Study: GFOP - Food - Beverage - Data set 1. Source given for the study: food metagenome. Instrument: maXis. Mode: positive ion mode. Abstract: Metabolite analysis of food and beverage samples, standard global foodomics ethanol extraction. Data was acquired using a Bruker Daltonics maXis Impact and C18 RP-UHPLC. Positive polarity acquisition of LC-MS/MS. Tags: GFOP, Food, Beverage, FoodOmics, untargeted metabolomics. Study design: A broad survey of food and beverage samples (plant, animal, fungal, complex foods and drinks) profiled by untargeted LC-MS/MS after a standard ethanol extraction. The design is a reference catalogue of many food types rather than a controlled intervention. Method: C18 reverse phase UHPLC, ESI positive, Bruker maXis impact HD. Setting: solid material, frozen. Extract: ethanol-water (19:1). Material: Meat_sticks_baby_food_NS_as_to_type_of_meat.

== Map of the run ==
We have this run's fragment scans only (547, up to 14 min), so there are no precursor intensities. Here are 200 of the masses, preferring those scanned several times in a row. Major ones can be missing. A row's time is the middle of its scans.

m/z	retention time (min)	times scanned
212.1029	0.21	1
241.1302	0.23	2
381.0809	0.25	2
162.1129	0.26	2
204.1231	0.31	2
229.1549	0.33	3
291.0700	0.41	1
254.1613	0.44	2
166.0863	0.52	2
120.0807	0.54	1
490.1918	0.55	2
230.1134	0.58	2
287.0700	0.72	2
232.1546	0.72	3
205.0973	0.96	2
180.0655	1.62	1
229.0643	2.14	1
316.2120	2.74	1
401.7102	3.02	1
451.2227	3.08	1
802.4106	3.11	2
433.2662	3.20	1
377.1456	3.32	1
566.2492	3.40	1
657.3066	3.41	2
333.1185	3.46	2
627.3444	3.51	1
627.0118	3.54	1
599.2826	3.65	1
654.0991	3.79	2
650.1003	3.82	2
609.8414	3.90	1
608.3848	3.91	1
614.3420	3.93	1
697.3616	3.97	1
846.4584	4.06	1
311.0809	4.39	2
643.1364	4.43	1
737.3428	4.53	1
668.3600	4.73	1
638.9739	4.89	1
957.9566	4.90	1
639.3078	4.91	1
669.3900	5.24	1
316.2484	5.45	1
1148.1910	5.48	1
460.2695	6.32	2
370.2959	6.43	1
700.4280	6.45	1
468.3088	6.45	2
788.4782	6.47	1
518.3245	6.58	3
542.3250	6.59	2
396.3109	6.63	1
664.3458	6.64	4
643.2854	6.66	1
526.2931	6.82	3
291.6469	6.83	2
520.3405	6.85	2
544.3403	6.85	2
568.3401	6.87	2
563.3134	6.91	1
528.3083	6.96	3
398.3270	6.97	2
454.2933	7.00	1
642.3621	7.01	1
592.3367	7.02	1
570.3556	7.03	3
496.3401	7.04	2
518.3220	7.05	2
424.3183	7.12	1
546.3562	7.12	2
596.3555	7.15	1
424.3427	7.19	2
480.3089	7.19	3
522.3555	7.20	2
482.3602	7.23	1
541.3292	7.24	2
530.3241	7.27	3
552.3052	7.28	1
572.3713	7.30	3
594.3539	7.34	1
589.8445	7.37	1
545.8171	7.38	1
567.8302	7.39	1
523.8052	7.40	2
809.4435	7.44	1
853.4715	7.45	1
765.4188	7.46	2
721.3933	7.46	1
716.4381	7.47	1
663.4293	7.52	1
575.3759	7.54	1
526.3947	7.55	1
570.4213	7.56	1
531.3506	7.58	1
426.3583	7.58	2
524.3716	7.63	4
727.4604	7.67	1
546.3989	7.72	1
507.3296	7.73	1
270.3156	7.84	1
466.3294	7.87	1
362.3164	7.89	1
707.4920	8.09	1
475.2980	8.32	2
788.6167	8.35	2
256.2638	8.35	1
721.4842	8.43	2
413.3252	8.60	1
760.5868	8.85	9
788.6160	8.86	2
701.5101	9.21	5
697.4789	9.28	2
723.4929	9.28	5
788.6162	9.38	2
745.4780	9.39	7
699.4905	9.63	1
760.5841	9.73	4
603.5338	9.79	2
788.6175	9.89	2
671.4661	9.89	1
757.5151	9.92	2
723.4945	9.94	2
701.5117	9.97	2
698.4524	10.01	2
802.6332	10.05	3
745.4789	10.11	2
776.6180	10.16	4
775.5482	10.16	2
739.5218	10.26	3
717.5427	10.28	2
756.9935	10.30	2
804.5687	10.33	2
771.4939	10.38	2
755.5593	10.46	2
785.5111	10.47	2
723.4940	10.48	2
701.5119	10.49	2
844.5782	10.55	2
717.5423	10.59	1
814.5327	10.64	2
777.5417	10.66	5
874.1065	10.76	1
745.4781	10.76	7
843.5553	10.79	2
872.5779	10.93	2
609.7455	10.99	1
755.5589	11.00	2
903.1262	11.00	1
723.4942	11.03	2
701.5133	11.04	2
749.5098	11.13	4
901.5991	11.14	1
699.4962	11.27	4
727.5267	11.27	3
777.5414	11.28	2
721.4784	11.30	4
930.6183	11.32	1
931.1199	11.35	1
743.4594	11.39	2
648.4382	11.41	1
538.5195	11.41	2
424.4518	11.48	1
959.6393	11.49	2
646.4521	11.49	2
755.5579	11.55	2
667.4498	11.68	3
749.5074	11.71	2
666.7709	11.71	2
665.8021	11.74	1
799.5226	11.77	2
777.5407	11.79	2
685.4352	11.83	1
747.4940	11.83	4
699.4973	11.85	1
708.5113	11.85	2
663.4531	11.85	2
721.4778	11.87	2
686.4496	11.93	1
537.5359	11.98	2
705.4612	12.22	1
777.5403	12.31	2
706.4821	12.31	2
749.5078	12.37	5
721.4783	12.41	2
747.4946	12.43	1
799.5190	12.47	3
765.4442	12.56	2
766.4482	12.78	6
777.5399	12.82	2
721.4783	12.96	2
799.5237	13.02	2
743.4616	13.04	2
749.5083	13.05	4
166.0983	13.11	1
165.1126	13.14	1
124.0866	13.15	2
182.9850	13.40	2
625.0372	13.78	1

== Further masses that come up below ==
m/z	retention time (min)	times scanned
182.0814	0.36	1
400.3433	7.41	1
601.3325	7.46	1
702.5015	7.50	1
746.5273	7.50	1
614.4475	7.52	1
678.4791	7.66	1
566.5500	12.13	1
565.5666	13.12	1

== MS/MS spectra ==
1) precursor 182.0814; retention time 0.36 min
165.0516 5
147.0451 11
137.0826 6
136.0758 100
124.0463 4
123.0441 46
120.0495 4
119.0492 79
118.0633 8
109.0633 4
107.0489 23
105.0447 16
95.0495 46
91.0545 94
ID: Level 2: Tyrosine | C9H11NO3 | [M+H]+ | NC(Cc1ccc(O)cc1)C(=O)O.
Fragment ions:
91.0545 C7H7+ benzyl/tropylium
95.0495 C6H7O+
107.0489 C7H7O+ hydroxybenzyl
119.0492 C8H7O+
123.0441 C7H7O2+
136.0758 C8H10NO+ tyrosine immonium

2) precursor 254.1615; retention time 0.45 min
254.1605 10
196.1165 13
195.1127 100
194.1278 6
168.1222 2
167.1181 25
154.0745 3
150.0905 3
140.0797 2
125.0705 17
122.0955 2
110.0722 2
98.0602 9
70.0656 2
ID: Tentatively Verpacamide A, NC(N)=NCCCC1NC(=O)C2CCCN2C1=O or a related isomer (C11H19N5O2, [M+H]+). (p = 0.68). Class: Carboxylic acids and derivatives.
Fragment ions:
98.0602 C5H8NO+
125.0705 C6H9N2O+
167.1181 C9H15N2O+
194.1278 C10H16N3O+
195.1127 C10H15N2O2+
254.1605 precursor

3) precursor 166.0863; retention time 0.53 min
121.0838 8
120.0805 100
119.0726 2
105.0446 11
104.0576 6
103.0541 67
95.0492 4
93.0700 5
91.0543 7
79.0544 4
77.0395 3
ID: [M+H]+, C9H11NO2, NC(Cc1ccccc1)C(=O)O, Phenylalanine [level 2].
Fragment ions:
79.0544 C6H7+
91.0543 C7H7+ benzyl/tropylium
93.0700 C7H9+
95.0492 C6H7O+
103.0541 C8H7+
120.0805 C8H10N+ phenylalanine immonium

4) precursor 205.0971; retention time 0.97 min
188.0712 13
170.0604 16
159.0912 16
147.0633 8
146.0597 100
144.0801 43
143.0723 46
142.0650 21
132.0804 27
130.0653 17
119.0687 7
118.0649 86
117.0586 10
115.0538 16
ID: Putatively Tryptophan (C11H12N2O2, [M+H]+): NC(Cc1c[nH]c2ccccc12)C(=O)O.
Fragment ions:
115.0538 C9H7+
118.0649 C8H8N+
130.0653 C9H8N+ indolylmethyl (quinolinium)
132.0804 C9H10N+
142.0650 C10H8N+
143.0723 C10H9N+•
144.0801 C10H10N+
146.0597 C9H8NO+
159.0912 C10H11N2+ tryptophan immonium
170.0604 C11H8NO+
188.0712 C11H10NO2+

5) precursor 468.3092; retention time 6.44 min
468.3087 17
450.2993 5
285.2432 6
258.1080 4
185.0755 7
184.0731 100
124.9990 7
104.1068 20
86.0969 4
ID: LPC 14:0, C22H46NO7P, [M+H]+; lysophosphatidylcholine by its class-specific fragments.
Fragment ions:
86.0969 C5H12N+
104.1068 C5H14NO+
124.9990 C2H6O4P+
184.0731 C5H15NO4P+
285.2432 C17H33O3+
450.2993 C22H45NO6P+
468.3087 precursor

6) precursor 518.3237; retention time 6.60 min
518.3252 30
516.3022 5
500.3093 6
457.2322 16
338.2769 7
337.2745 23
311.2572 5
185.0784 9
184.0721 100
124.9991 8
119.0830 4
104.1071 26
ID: [M+H]+ of LPC 18:3, C26H48NO7P (rule-based lipid annotation).
Fragment ions:
104.1071 C5H14NO+
124.9991 C2H6O4P+
311.2572 C19H35O3+
337.2745 C21H37O3+
518.3252 precursor

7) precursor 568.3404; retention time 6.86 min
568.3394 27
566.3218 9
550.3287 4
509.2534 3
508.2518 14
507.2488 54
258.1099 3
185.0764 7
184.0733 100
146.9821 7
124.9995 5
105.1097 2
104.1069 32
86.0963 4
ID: Likely the lipid LPC 22:6 (C30H50NO7P, [M+H]+). (p = 0.79).
Fragment ions:
86.0963 C5H12N+
104.1069 C5H14NO+
124.9995 C2H6O4P+
184.0733 C5H15NO4P+
550.3287 C30H49NO6P+
568.3394 precursor

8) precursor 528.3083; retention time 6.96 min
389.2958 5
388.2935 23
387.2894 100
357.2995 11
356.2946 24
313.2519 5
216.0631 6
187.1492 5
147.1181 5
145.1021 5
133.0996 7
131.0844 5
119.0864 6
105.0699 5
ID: Level 3: LPE 22:5 | C27H46NO7P | [M+H]+.
Fragment ions:
105.0699 C8H9+
119.0864 C9H11+
216.0631 C5H15NO6P+
313.2519 C22H33O+
356.2946 C24H38NO+
387.2894 C25H39O3+

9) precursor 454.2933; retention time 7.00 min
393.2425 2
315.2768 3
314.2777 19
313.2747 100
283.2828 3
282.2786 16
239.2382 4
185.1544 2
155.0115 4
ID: Level 3: LPE 16:0 | C21H44NO7P | [M+H]+.
Fragment ions:
282.2786 C18H36NO+
313.2747 C19H37O3+

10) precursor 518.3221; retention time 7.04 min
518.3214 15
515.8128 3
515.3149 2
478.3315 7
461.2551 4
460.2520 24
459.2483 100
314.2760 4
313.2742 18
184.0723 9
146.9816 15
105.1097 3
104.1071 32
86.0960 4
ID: C24H50NO7P, [M+Na]+: LPC 16:0 or an isomer (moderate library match).
Fragment ions:
86.0960 C5H12N+
104.1071 C5H14NO+
146.9816 C2H5NaO4P+
313.2742 C19H37O3+
459.2483 C21H41NaO7P+
518.3214 precursor

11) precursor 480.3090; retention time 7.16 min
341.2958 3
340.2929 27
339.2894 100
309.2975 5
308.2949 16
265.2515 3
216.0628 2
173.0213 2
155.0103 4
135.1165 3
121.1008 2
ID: Fragments are those of a lysophosphatidylethanolamine. Mass fits LPE 18:1, C23H46NO7P, as [M+H]+.
Fragment ions:
308.2949 C20H38NO+
339.2894 C21H39O3+

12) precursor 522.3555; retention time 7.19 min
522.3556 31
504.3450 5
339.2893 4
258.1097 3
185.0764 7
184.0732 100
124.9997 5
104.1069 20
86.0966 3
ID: lysophosphatidylcholine; LPC 18:1; C26H52NO7P; [M+H]+.
Fragment ions:
104.1069 C5H14NO+
124.9997 C2H6O4P+
184.0732 C5H15NO4P+
339.2893 C21H39O3+
504.3450 C26H51NO6P+
522.3556 precursor

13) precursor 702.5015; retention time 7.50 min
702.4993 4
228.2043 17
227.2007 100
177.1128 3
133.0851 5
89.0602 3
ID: Likely CCCCCCCCCCCC(=O)OCCOCCOCCOCCOCCOCCOCCOCCOCCOCCOCCO or a close isomer (C34H68O13, [M+NH4]+). (p = 0.76).
Fragment ions:
133.0851 C6H13O3+
227.2007 C14H27O2+
702.4993 precursor

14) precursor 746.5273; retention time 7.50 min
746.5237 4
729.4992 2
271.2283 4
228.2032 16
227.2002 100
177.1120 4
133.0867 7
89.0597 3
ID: Likely CCCCCCCCCCCC(=O)OCCOCCOCCOCCOCCOCCOCCOCCOCCOCCOCCOCCO or a close isomer (C36H72O14, [M+NH4]+). (p = 0.72).
Fragment ions:
133.0867 C6H13O3+
227.2002 C14H27O2+
746.5237 precursor

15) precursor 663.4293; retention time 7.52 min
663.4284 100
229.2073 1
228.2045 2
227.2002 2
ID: Likely CCCCCCCCCCCC(=O)OCCOCCOCCOCCOCCOCCOCCOCCOCCOCCO or a close isomer (C32H64O12, [M+Na]+).

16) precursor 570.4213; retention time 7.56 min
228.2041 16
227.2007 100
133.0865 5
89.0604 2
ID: Likely CCCCCCCCCCCC(=O)OCCOCCOCCOCCOCCOCCOCCOCCO or a close isomer (C28H56O10, [M+NH4]+). (p = 0.76).
Fragment ions:
133.0865 C6H13O3+
227.2007 C14H27O2+

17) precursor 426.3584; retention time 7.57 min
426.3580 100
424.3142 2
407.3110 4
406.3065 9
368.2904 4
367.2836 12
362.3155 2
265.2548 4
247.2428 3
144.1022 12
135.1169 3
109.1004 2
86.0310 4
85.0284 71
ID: Lipid: CAR 18:1 (C25H47NO4, [M+H]+).
Fragment ions:
85.0284 C4H5O2+
144.1022 C7H14NO2+
247.2428 C18H31+
367.2836 C22H39O4+
426.3580 precursor

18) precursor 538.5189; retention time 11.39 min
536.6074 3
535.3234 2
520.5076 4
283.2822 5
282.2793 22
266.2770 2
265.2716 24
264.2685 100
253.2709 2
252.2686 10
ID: Fragments are those of a ceramide. Mass fits Cer 18:1;O2/16:0, C34H67NO3, as [M+H]+.
Fragment ions:
252.2686 C17H34N+
264.2685 C18H34N+
282.2793 C18H36NO+

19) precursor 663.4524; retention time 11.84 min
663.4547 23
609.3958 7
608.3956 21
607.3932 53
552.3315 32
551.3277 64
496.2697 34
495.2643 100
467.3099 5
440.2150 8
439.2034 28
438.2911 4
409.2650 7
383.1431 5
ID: [M+H]+, C42H63O4P, CC(C)(C)c1ccc(OP(=O)(Oc2ccc(C(C)(C)C)cc2C(C)(C)C)Oc2ccc(C(C)(C)C)cc2C(C)(C)C)c(C(C)(C)C)c1, Tris(2,4-di-tert-butylphenyl)phosphate [level 2].
Fragment ions:
439.2034 C26H32O4P+
495.2643 C30H40O4P+
551.3277 C34H48O4P+
607.3932 C38H56O4P+
663.4547 precursor

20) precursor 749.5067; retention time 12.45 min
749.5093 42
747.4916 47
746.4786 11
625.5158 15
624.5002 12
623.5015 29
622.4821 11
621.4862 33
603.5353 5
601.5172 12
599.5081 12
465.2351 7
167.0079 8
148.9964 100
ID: Tentatively CCCCCC=CCC=CCCCCCCCC(=O)OC(COC(=O)CCCCCCCC=CCCCCCCCC)COP(=O)(O)OCC or a related isomer (C41H75O8P, [M+Na]+). (p = 0.51).
Fragment ions:
148.9964 C2H7NaO4P+
167.0079 C2H9NaO5P+
603.5353 C39H71O4+
625.5158 C39H70NaO4+
749.5093 precursor

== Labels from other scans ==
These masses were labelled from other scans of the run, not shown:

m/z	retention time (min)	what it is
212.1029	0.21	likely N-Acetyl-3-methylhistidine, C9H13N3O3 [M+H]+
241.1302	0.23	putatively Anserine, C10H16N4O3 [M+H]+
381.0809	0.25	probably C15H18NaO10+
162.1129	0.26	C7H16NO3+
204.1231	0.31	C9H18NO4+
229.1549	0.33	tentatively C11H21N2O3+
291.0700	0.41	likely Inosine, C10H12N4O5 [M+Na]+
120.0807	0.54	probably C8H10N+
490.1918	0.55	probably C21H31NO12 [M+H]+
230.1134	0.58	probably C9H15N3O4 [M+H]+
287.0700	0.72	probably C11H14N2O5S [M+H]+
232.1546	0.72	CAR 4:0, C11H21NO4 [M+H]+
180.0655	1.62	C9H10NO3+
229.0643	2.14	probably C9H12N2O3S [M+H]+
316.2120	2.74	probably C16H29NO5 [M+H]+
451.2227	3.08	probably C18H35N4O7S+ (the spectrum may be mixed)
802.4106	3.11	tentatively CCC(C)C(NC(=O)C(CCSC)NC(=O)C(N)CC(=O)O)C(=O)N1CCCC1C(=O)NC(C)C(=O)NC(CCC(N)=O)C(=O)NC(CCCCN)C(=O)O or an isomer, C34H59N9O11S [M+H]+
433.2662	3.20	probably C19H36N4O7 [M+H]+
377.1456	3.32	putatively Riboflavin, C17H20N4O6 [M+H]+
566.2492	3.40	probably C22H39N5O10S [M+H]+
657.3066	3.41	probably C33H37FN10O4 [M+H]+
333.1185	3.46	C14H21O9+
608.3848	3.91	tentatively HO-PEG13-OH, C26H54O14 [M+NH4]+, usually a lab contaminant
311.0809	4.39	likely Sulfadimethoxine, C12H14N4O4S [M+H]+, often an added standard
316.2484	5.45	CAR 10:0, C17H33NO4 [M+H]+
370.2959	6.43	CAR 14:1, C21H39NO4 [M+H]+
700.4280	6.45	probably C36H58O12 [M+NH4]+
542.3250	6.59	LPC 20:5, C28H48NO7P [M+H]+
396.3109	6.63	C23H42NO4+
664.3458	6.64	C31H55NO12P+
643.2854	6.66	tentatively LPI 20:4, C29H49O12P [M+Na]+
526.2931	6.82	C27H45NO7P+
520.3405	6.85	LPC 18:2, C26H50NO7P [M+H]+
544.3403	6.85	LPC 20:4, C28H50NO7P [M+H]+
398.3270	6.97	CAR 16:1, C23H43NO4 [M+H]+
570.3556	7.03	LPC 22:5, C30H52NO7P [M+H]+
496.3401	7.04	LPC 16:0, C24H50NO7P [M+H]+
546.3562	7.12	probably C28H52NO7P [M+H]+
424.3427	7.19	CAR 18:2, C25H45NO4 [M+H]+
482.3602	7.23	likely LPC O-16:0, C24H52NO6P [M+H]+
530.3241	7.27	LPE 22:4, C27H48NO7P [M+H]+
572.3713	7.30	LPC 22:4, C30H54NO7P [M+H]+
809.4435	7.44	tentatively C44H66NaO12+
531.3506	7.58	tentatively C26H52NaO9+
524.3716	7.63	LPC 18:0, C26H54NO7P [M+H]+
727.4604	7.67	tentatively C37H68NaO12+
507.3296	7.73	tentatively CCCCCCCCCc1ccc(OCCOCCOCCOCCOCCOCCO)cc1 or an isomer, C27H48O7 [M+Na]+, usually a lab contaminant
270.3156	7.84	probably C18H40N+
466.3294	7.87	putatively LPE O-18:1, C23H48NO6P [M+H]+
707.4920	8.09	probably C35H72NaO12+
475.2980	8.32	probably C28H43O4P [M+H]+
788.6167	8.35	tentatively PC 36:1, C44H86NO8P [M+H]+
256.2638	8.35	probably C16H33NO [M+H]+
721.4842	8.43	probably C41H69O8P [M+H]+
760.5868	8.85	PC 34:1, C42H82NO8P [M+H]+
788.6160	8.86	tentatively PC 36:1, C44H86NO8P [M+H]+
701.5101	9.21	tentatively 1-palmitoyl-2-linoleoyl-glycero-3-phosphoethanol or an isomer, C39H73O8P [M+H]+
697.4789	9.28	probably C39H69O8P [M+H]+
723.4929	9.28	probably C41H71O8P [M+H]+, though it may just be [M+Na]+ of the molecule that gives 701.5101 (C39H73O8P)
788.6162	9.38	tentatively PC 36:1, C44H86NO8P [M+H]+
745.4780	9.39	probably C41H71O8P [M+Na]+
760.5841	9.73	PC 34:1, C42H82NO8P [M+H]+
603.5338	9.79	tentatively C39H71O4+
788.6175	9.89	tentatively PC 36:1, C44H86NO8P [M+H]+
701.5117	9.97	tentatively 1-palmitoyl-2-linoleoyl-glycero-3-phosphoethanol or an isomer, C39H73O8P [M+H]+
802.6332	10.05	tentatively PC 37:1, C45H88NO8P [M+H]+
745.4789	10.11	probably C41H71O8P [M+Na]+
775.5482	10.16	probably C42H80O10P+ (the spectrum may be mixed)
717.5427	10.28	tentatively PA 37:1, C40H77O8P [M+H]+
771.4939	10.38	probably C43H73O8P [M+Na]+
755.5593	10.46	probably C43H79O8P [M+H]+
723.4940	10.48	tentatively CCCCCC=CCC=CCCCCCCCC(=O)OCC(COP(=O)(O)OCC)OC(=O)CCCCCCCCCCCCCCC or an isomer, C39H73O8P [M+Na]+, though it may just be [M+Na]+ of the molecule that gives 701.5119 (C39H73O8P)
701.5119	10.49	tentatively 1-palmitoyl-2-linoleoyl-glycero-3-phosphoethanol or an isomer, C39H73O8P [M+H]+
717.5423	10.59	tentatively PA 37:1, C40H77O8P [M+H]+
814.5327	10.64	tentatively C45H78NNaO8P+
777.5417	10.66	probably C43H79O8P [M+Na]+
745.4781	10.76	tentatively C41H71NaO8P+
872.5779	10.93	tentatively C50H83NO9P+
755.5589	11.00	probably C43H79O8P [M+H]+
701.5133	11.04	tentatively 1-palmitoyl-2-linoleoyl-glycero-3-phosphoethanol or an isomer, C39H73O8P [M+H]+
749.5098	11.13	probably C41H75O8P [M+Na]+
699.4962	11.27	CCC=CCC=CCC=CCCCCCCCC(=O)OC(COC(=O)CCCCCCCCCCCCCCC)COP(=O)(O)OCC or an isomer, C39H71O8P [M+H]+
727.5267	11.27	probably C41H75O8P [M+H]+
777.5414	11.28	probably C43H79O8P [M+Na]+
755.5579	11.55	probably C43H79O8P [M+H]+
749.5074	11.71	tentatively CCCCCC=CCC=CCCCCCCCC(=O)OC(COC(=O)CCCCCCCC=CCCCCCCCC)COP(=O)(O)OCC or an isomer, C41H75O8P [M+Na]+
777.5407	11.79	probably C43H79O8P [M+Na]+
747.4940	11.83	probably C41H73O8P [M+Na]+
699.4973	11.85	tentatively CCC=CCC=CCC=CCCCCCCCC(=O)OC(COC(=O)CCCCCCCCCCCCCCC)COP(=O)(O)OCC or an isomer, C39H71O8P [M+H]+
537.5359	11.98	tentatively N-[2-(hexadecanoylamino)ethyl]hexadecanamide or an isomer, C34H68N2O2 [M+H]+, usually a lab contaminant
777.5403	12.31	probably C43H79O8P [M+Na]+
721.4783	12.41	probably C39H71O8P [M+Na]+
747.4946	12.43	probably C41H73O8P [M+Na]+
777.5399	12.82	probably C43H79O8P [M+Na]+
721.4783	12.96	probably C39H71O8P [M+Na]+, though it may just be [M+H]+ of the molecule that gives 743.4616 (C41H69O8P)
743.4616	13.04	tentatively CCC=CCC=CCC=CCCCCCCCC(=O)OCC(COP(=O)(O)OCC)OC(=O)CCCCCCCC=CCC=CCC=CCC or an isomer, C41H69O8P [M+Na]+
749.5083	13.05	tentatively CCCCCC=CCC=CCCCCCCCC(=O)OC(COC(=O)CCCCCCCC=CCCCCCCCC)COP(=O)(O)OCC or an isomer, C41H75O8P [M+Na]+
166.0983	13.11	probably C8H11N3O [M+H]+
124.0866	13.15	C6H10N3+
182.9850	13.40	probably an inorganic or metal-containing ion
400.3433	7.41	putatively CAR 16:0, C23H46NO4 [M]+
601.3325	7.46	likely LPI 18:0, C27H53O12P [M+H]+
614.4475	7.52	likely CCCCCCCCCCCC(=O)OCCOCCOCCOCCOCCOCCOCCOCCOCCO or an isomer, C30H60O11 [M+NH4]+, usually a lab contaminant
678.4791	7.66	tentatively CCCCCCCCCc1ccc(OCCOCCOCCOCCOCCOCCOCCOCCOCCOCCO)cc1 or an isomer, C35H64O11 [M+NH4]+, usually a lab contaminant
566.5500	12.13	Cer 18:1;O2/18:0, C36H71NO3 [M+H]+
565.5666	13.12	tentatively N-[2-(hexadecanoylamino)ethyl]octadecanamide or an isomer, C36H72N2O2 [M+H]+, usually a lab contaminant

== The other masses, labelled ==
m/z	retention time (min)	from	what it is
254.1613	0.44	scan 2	tentatively Verpacamide A or an isomer, C11H19N5O2 [M+H]+
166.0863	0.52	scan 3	putatively Phenylalanine, C9H11NO2 [M+H]+
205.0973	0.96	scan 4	putatively Tryptophan, C11H12N2O2 [M+H]+
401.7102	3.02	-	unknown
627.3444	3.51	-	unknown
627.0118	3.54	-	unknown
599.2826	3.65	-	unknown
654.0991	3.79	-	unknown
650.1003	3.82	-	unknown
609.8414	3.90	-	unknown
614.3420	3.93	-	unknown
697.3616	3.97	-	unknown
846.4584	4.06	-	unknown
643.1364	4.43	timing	probably [2M+Na]+ of the molecule that gives 311.0809 (likely Sulfadimethoxine), often an added standard
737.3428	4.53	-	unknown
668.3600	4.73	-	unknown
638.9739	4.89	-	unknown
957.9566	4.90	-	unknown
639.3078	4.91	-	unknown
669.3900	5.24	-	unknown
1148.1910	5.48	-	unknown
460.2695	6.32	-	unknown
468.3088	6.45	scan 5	LPC 14:0, C22H46NO7P [M+H]+
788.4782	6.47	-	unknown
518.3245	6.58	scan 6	LPC 18:3, C26H48NO7P [M+H]+
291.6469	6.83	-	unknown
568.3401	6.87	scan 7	likely LPC 22:6, C30H50NO7P [M+H]+
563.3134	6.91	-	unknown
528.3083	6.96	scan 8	LPE 22:5, C27H46NO7P [M+H]+
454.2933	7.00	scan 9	LPE 16:0, C21H44NO7P [M+H]+
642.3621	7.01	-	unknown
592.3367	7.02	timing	probably [M+Na]+ of the molecule that gives 570.3556 (LPC 22:5)
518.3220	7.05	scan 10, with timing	probably [M+Na]+ of the molecule that gives 496.3401 (LPC 16:0)
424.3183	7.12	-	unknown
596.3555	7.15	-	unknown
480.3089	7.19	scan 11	LPE 18:1, C23H46NO7P [M+H]+
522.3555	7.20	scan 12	LPC 18:1, C26H52NO7P [M+H]+
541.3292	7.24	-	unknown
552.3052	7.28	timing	probably [M+Na]+ of the molecule that gives 530.3241 (LPE 22:4)
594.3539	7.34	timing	probably [M+Na]+ of the molecule that gives 572.3713 (LPC 22:4)
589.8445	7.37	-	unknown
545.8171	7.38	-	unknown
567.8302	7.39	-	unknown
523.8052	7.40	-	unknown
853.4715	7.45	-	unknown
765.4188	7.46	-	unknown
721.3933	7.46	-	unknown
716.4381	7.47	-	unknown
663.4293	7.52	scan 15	likely CCCCCCCCCCCC(=O)OCCOCCOCCOCCOCCOCCOCCOCCOCCOCCO or an isomer, C32H64O12 [M+Na]+, usually a lab contaminant
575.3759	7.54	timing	probably [M+Na]+ of the molecule that gives 570.4213 (likely CCCCCCCCCCCC(=O)OCCOCCOCCOCCOCCOCCOCCOCCO or an isomer), usually a lab contaminant
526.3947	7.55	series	likely a PEG-type polymer or detergent, in a series with steps of C2H4O
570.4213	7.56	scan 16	likely CCCCCCCCCCCC(=O)OCCOCCOCCOCCOCCOCCOCCOCCO or an isomer, C28H56O10 [M+NH4]+, usually a lab contaminant
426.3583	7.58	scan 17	CAR 18:1, C25H47NO4 [M+H]+
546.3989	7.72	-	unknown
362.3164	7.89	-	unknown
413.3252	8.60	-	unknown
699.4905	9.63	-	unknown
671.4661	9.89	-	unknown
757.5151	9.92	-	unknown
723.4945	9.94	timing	probably [M+Na]+ of the molecule that gives 701.5117 (C39H73O8P)
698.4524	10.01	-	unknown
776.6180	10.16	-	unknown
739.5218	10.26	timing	probably [M+Na]+ of the molecule that gives 717.5427 (tentatively PA 37:1)
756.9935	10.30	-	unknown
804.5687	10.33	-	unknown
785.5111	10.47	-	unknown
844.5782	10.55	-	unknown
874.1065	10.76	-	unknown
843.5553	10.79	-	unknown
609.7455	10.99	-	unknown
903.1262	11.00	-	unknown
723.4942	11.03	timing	probably [M+Na]+ of the molecule that gives 701.5133 (C39H73O8P)
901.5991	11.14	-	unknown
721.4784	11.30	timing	probably [M+Na]+ of the molecule that gives 699.4962 (C39H71O8P)
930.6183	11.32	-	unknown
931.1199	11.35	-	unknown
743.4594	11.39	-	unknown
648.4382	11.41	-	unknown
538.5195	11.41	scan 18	Cer 18:1;O2/16:0, C34H67NO3 [M+H]+
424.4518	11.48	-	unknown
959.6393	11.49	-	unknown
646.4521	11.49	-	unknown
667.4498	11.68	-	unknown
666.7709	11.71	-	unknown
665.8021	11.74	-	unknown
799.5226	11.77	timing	probably [M+2Na-H]+ of the molecule that gives 777.5407 (C43H79O8P)
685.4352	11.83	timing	probably [M+Na]+ of the molecule that gives 663.4531 (putatively Tris(2,4-di-tert-butylphenyl)phosphate), usually a lab contaminant
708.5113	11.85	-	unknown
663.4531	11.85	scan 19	putatively Tris(2,4-di-tert-butylphenyl)phosphate, C42H63O4P [M+H]+, usually a lab contaminant
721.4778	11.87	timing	probably [M+Na]+ of the molecule that gives 699.4973 (C39H71O8P)
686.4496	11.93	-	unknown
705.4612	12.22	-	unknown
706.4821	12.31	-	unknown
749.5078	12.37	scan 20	tentatively CCCCCC=CCC=CCCCCCCCC(=O)OC(COC(=O)CCCCCCCC=CCCCCCCCC)COP(=O)(O)OCC or an isomer, C41H75O8P [M+Na]+
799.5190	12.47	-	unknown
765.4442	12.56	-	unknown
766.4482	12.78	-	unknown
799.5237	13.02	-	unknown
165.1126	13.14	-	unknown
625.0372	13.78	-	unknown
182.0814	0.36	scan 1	putatively Tyrosine, C9H11NO3 [M+H]+
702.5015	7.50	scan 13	likely CCCCCCCCCCCC(=O)OCCOCCOCCOCCOCCOCCOCCOCCOCCOCCOCCO or an isomer, C34H68O13 [M+NH4]+, usually a lab contaminant
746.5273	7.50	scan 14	likely CCCCCCCCCCCC(=O)OCCOCCOCCOCCOCCOCCOCCOCCOCCOCCOCCOCCO or an isomer, C36H72O14 [M+NH4]+, usually a lab contaminant

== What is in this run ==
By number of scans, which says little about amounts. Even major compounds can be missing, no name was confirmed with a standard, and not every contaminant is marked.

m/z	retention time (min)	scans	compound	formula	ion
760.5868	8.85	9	PC 34:1	C42H82NO8P	[M+H]+
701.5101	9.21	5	tentatively 1-palmitoyl-2-linoleoyl-glycero-3-phosphoethanol or an isomer	C39H73O8P	[M+H]+
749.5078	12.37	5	tentatively CCCCCC=CCC=CCCCCCCCC(=O)OC(COC(=O)CCCCCCCC=CCCCCCCCC)COP(=O)(O)OCC or an isomer	C41H75O8P	[M+Na]+
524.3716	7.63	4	LPC 18:0	C26H54NO7P	[M+H]+
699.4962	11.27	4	CCC=CCC=CCC=CCCCCCCCC(=O)OC(COC(=O)CCCCCCCCCCCCCCC)COP(=O)(O)OCC or an isomer	C39H71O8P	[M+H]+
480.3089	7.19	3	LPE 18:1	C23H46NO7P	[M+H]+
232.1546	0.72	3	CAR 4:0	C11H21NO4	[M+H]+
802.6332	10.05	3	tentatively PC 37:1	C45H88NO8P	[M+H]+
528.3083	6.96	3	LPE 22:5	C27H46NO7P	[M+H]+
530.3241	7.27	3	LPE 22:4	C27H48NO7P	[M+H]+
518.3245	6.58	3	LPC 18:3	C26H48NO7P	[M+H]+
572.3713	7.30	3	LPC 22:4	C30H54NO7P	[M+H]+
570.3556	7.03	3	LPC 22:5	C30H52NO7P	[M+H]+
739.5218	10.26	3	tentatively PA 37:1	C40H77O8P	probably [M+Na]+
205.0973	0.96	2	putatively Tryptophan	C11H12N2O2	[M+H]+
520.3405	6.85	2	LPC 18:2	C26H50NO7P	[M+H]+
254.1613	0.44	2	tentatively Verpacamide A or an isomer	C11H19N5O2	[M+H]+
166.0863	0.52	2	putatively Phenylalanine	C9H11NO2	[M+H]+
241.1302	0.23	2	putatively Anserine	C10H16N4O3	[M+H]+
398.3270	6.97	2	CAR 16:1	C23H43NO4	[M+H]+
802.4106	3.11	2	tentatively CCC(C)C(NC(=O)C(CCSC)NC(=O)C(N)CC(=O)O)C(=O)N1CCCC1C(=O)NC(C)C(=O)NC(CCC(N)=O)C(=O)NC(CCCCN)C(=O)O or an isomer	C34H59N9O11S	[M+H]+
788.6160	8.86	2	tentatively PC 36:1	C44H86NO8P	[M+H]+
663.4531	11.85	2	putatively Tris(2,4-di-tert-butylphenyl)phosphate, usually a lab contaminant	C42H63O4P	[M+H]+
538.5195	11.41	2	Cer 18:1;O2/16:0	C34H67NO3	[M+H]+
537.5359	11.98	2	tentatively N-[2-(hexadecanoylamino)ethyl]hexadecanamide or an isomer, usually a lab contaminant	C34H68N2O2	[M+H]+
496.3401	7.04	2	LPC 16:0	C24H50NO7P	[M+H]+
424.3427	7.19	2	CAR 18:2	C25H45NO4	[M+H]+
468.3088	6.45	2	LPC 14:0	C22H46NO7P	[M+H]+
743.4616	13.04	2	tentatively CCC=CCC=CCC=CCCCCCCCC(=O)OCC(COP(=O)(O)OCC)OC(=O)CCCCCCCC=CCC=CCC=CCC or an isomer	C41H69O8P	[M+Na]+
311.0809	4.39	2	likely Sulfadimethoxine, often an added standard	C12H14N4O4S	[M+H]+
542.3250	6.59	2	LPC 20:5	C28H48NO7P	[M+H]+
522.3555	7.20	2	LPC 18:1	C26H52NO7P	[M+H]+
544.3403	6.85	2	LPC 20:4	C28H50NO7P	[M+H]+
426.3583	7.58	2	CAR 18:1	C25H47NO4	[M+H]+
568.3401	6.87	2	likely LPC 22:6	C30H50NO7P	[M+H]+
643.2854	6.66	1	tentatively LPI 20:4	C29H49O12P	[M+Na]+
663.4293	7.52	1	likely CCCCCCCCCCCC(=O)OCCOCCOCCOCCOCCOCCOCCOCCOCCOCCO or an isomer, usually a lab contaminant	C32H64O12	[M+Na]+
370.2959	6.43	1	CAR 14:1	C21H39NO4	[M+H]+
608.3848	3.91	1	tentatively HO-PEG13-OH, usually a lab contaminant	C26H54O14	[M+NH4]+
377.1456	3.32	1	putatively Riboflavin	C17H20N4O6	[M+H]+
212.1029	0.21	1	likely N-Acetyl-3-methylhistidine	C9H13N3O3	[M+H]+
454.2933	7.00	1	LPE 16:0	C21H44NO7P	[M+H]+
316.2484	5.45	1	CAR 10:0	C17H33NO4	[M+H]+
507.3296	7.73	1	tentatively CCCCCCCCCc1ccc(OCCOCCOCCOCCOCCOCCO)cc1 or an isomer, usually a lab contaminant	C27H48O7	[M+Na]+
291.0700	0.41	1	likely Inosine	C10H12N4O5	[M+Na]+
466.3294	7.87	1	putatively LPE O-18:1	C23H48NO6P	[M+H]+
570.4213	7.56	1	likely CCCCCCCCCCCC(=O)OCCOCCOCCOCCOCCOCCOCCOCCO or an isomer, usually a lab contaminant	C28H56O10	[M+NH4]+
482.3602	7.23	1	likely LPC O-16:0	C24H52NO6P	[M+H]+
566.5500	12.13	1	Cer 18:1;O2/18:0	C36H71NO3	[M+H]+
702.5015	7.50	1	likely CCCCCCCCCCCC(=O)OCCOCCOCCOCCOCCOCCOCCOCCOCCOCCOCCO or an isomer, usually a lab contaminant	C34H68O13	[M+NH4]+
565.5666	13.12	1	tentatively N-[2-(hexadecanoylamino)ethyl]octadecanamide or an isomer, usually a lab contaminant	C36H72N2O2	[M+H]+
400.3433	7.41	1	putatively CAR 16:0	C23H46NO4	[M]+
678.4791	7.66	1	tentatively CCCCCCCCCc1ccc(OCCOCCOCCOCCOCCOCCOCCOCCOCCOCCO)cc1 or an isomer, usually a lab contaminant	C35H64O11	[M+NH4]+
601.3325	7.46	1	likely LPI 18:0	C27H53O12P	[M+H]+
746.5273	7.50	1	likely CCCCCCCCCCCC(=O)OCCOCCOCCOCCOCCOCCOCCOCCOCCOCCOCCOCCO or an isomer, usually a lab contaminant	C36H72O14	[M+NH4]+
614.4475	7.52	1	likely CCCCCCCCCCCC(=O)OCCOCCOCCOCCOCCOCCOCCOCCOCCO or an isomer, usually a lab contaminant	C30H60O11	[M+NH4]+
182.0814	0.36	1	putatively Tyrosine	C9H11NO3	[M+H]+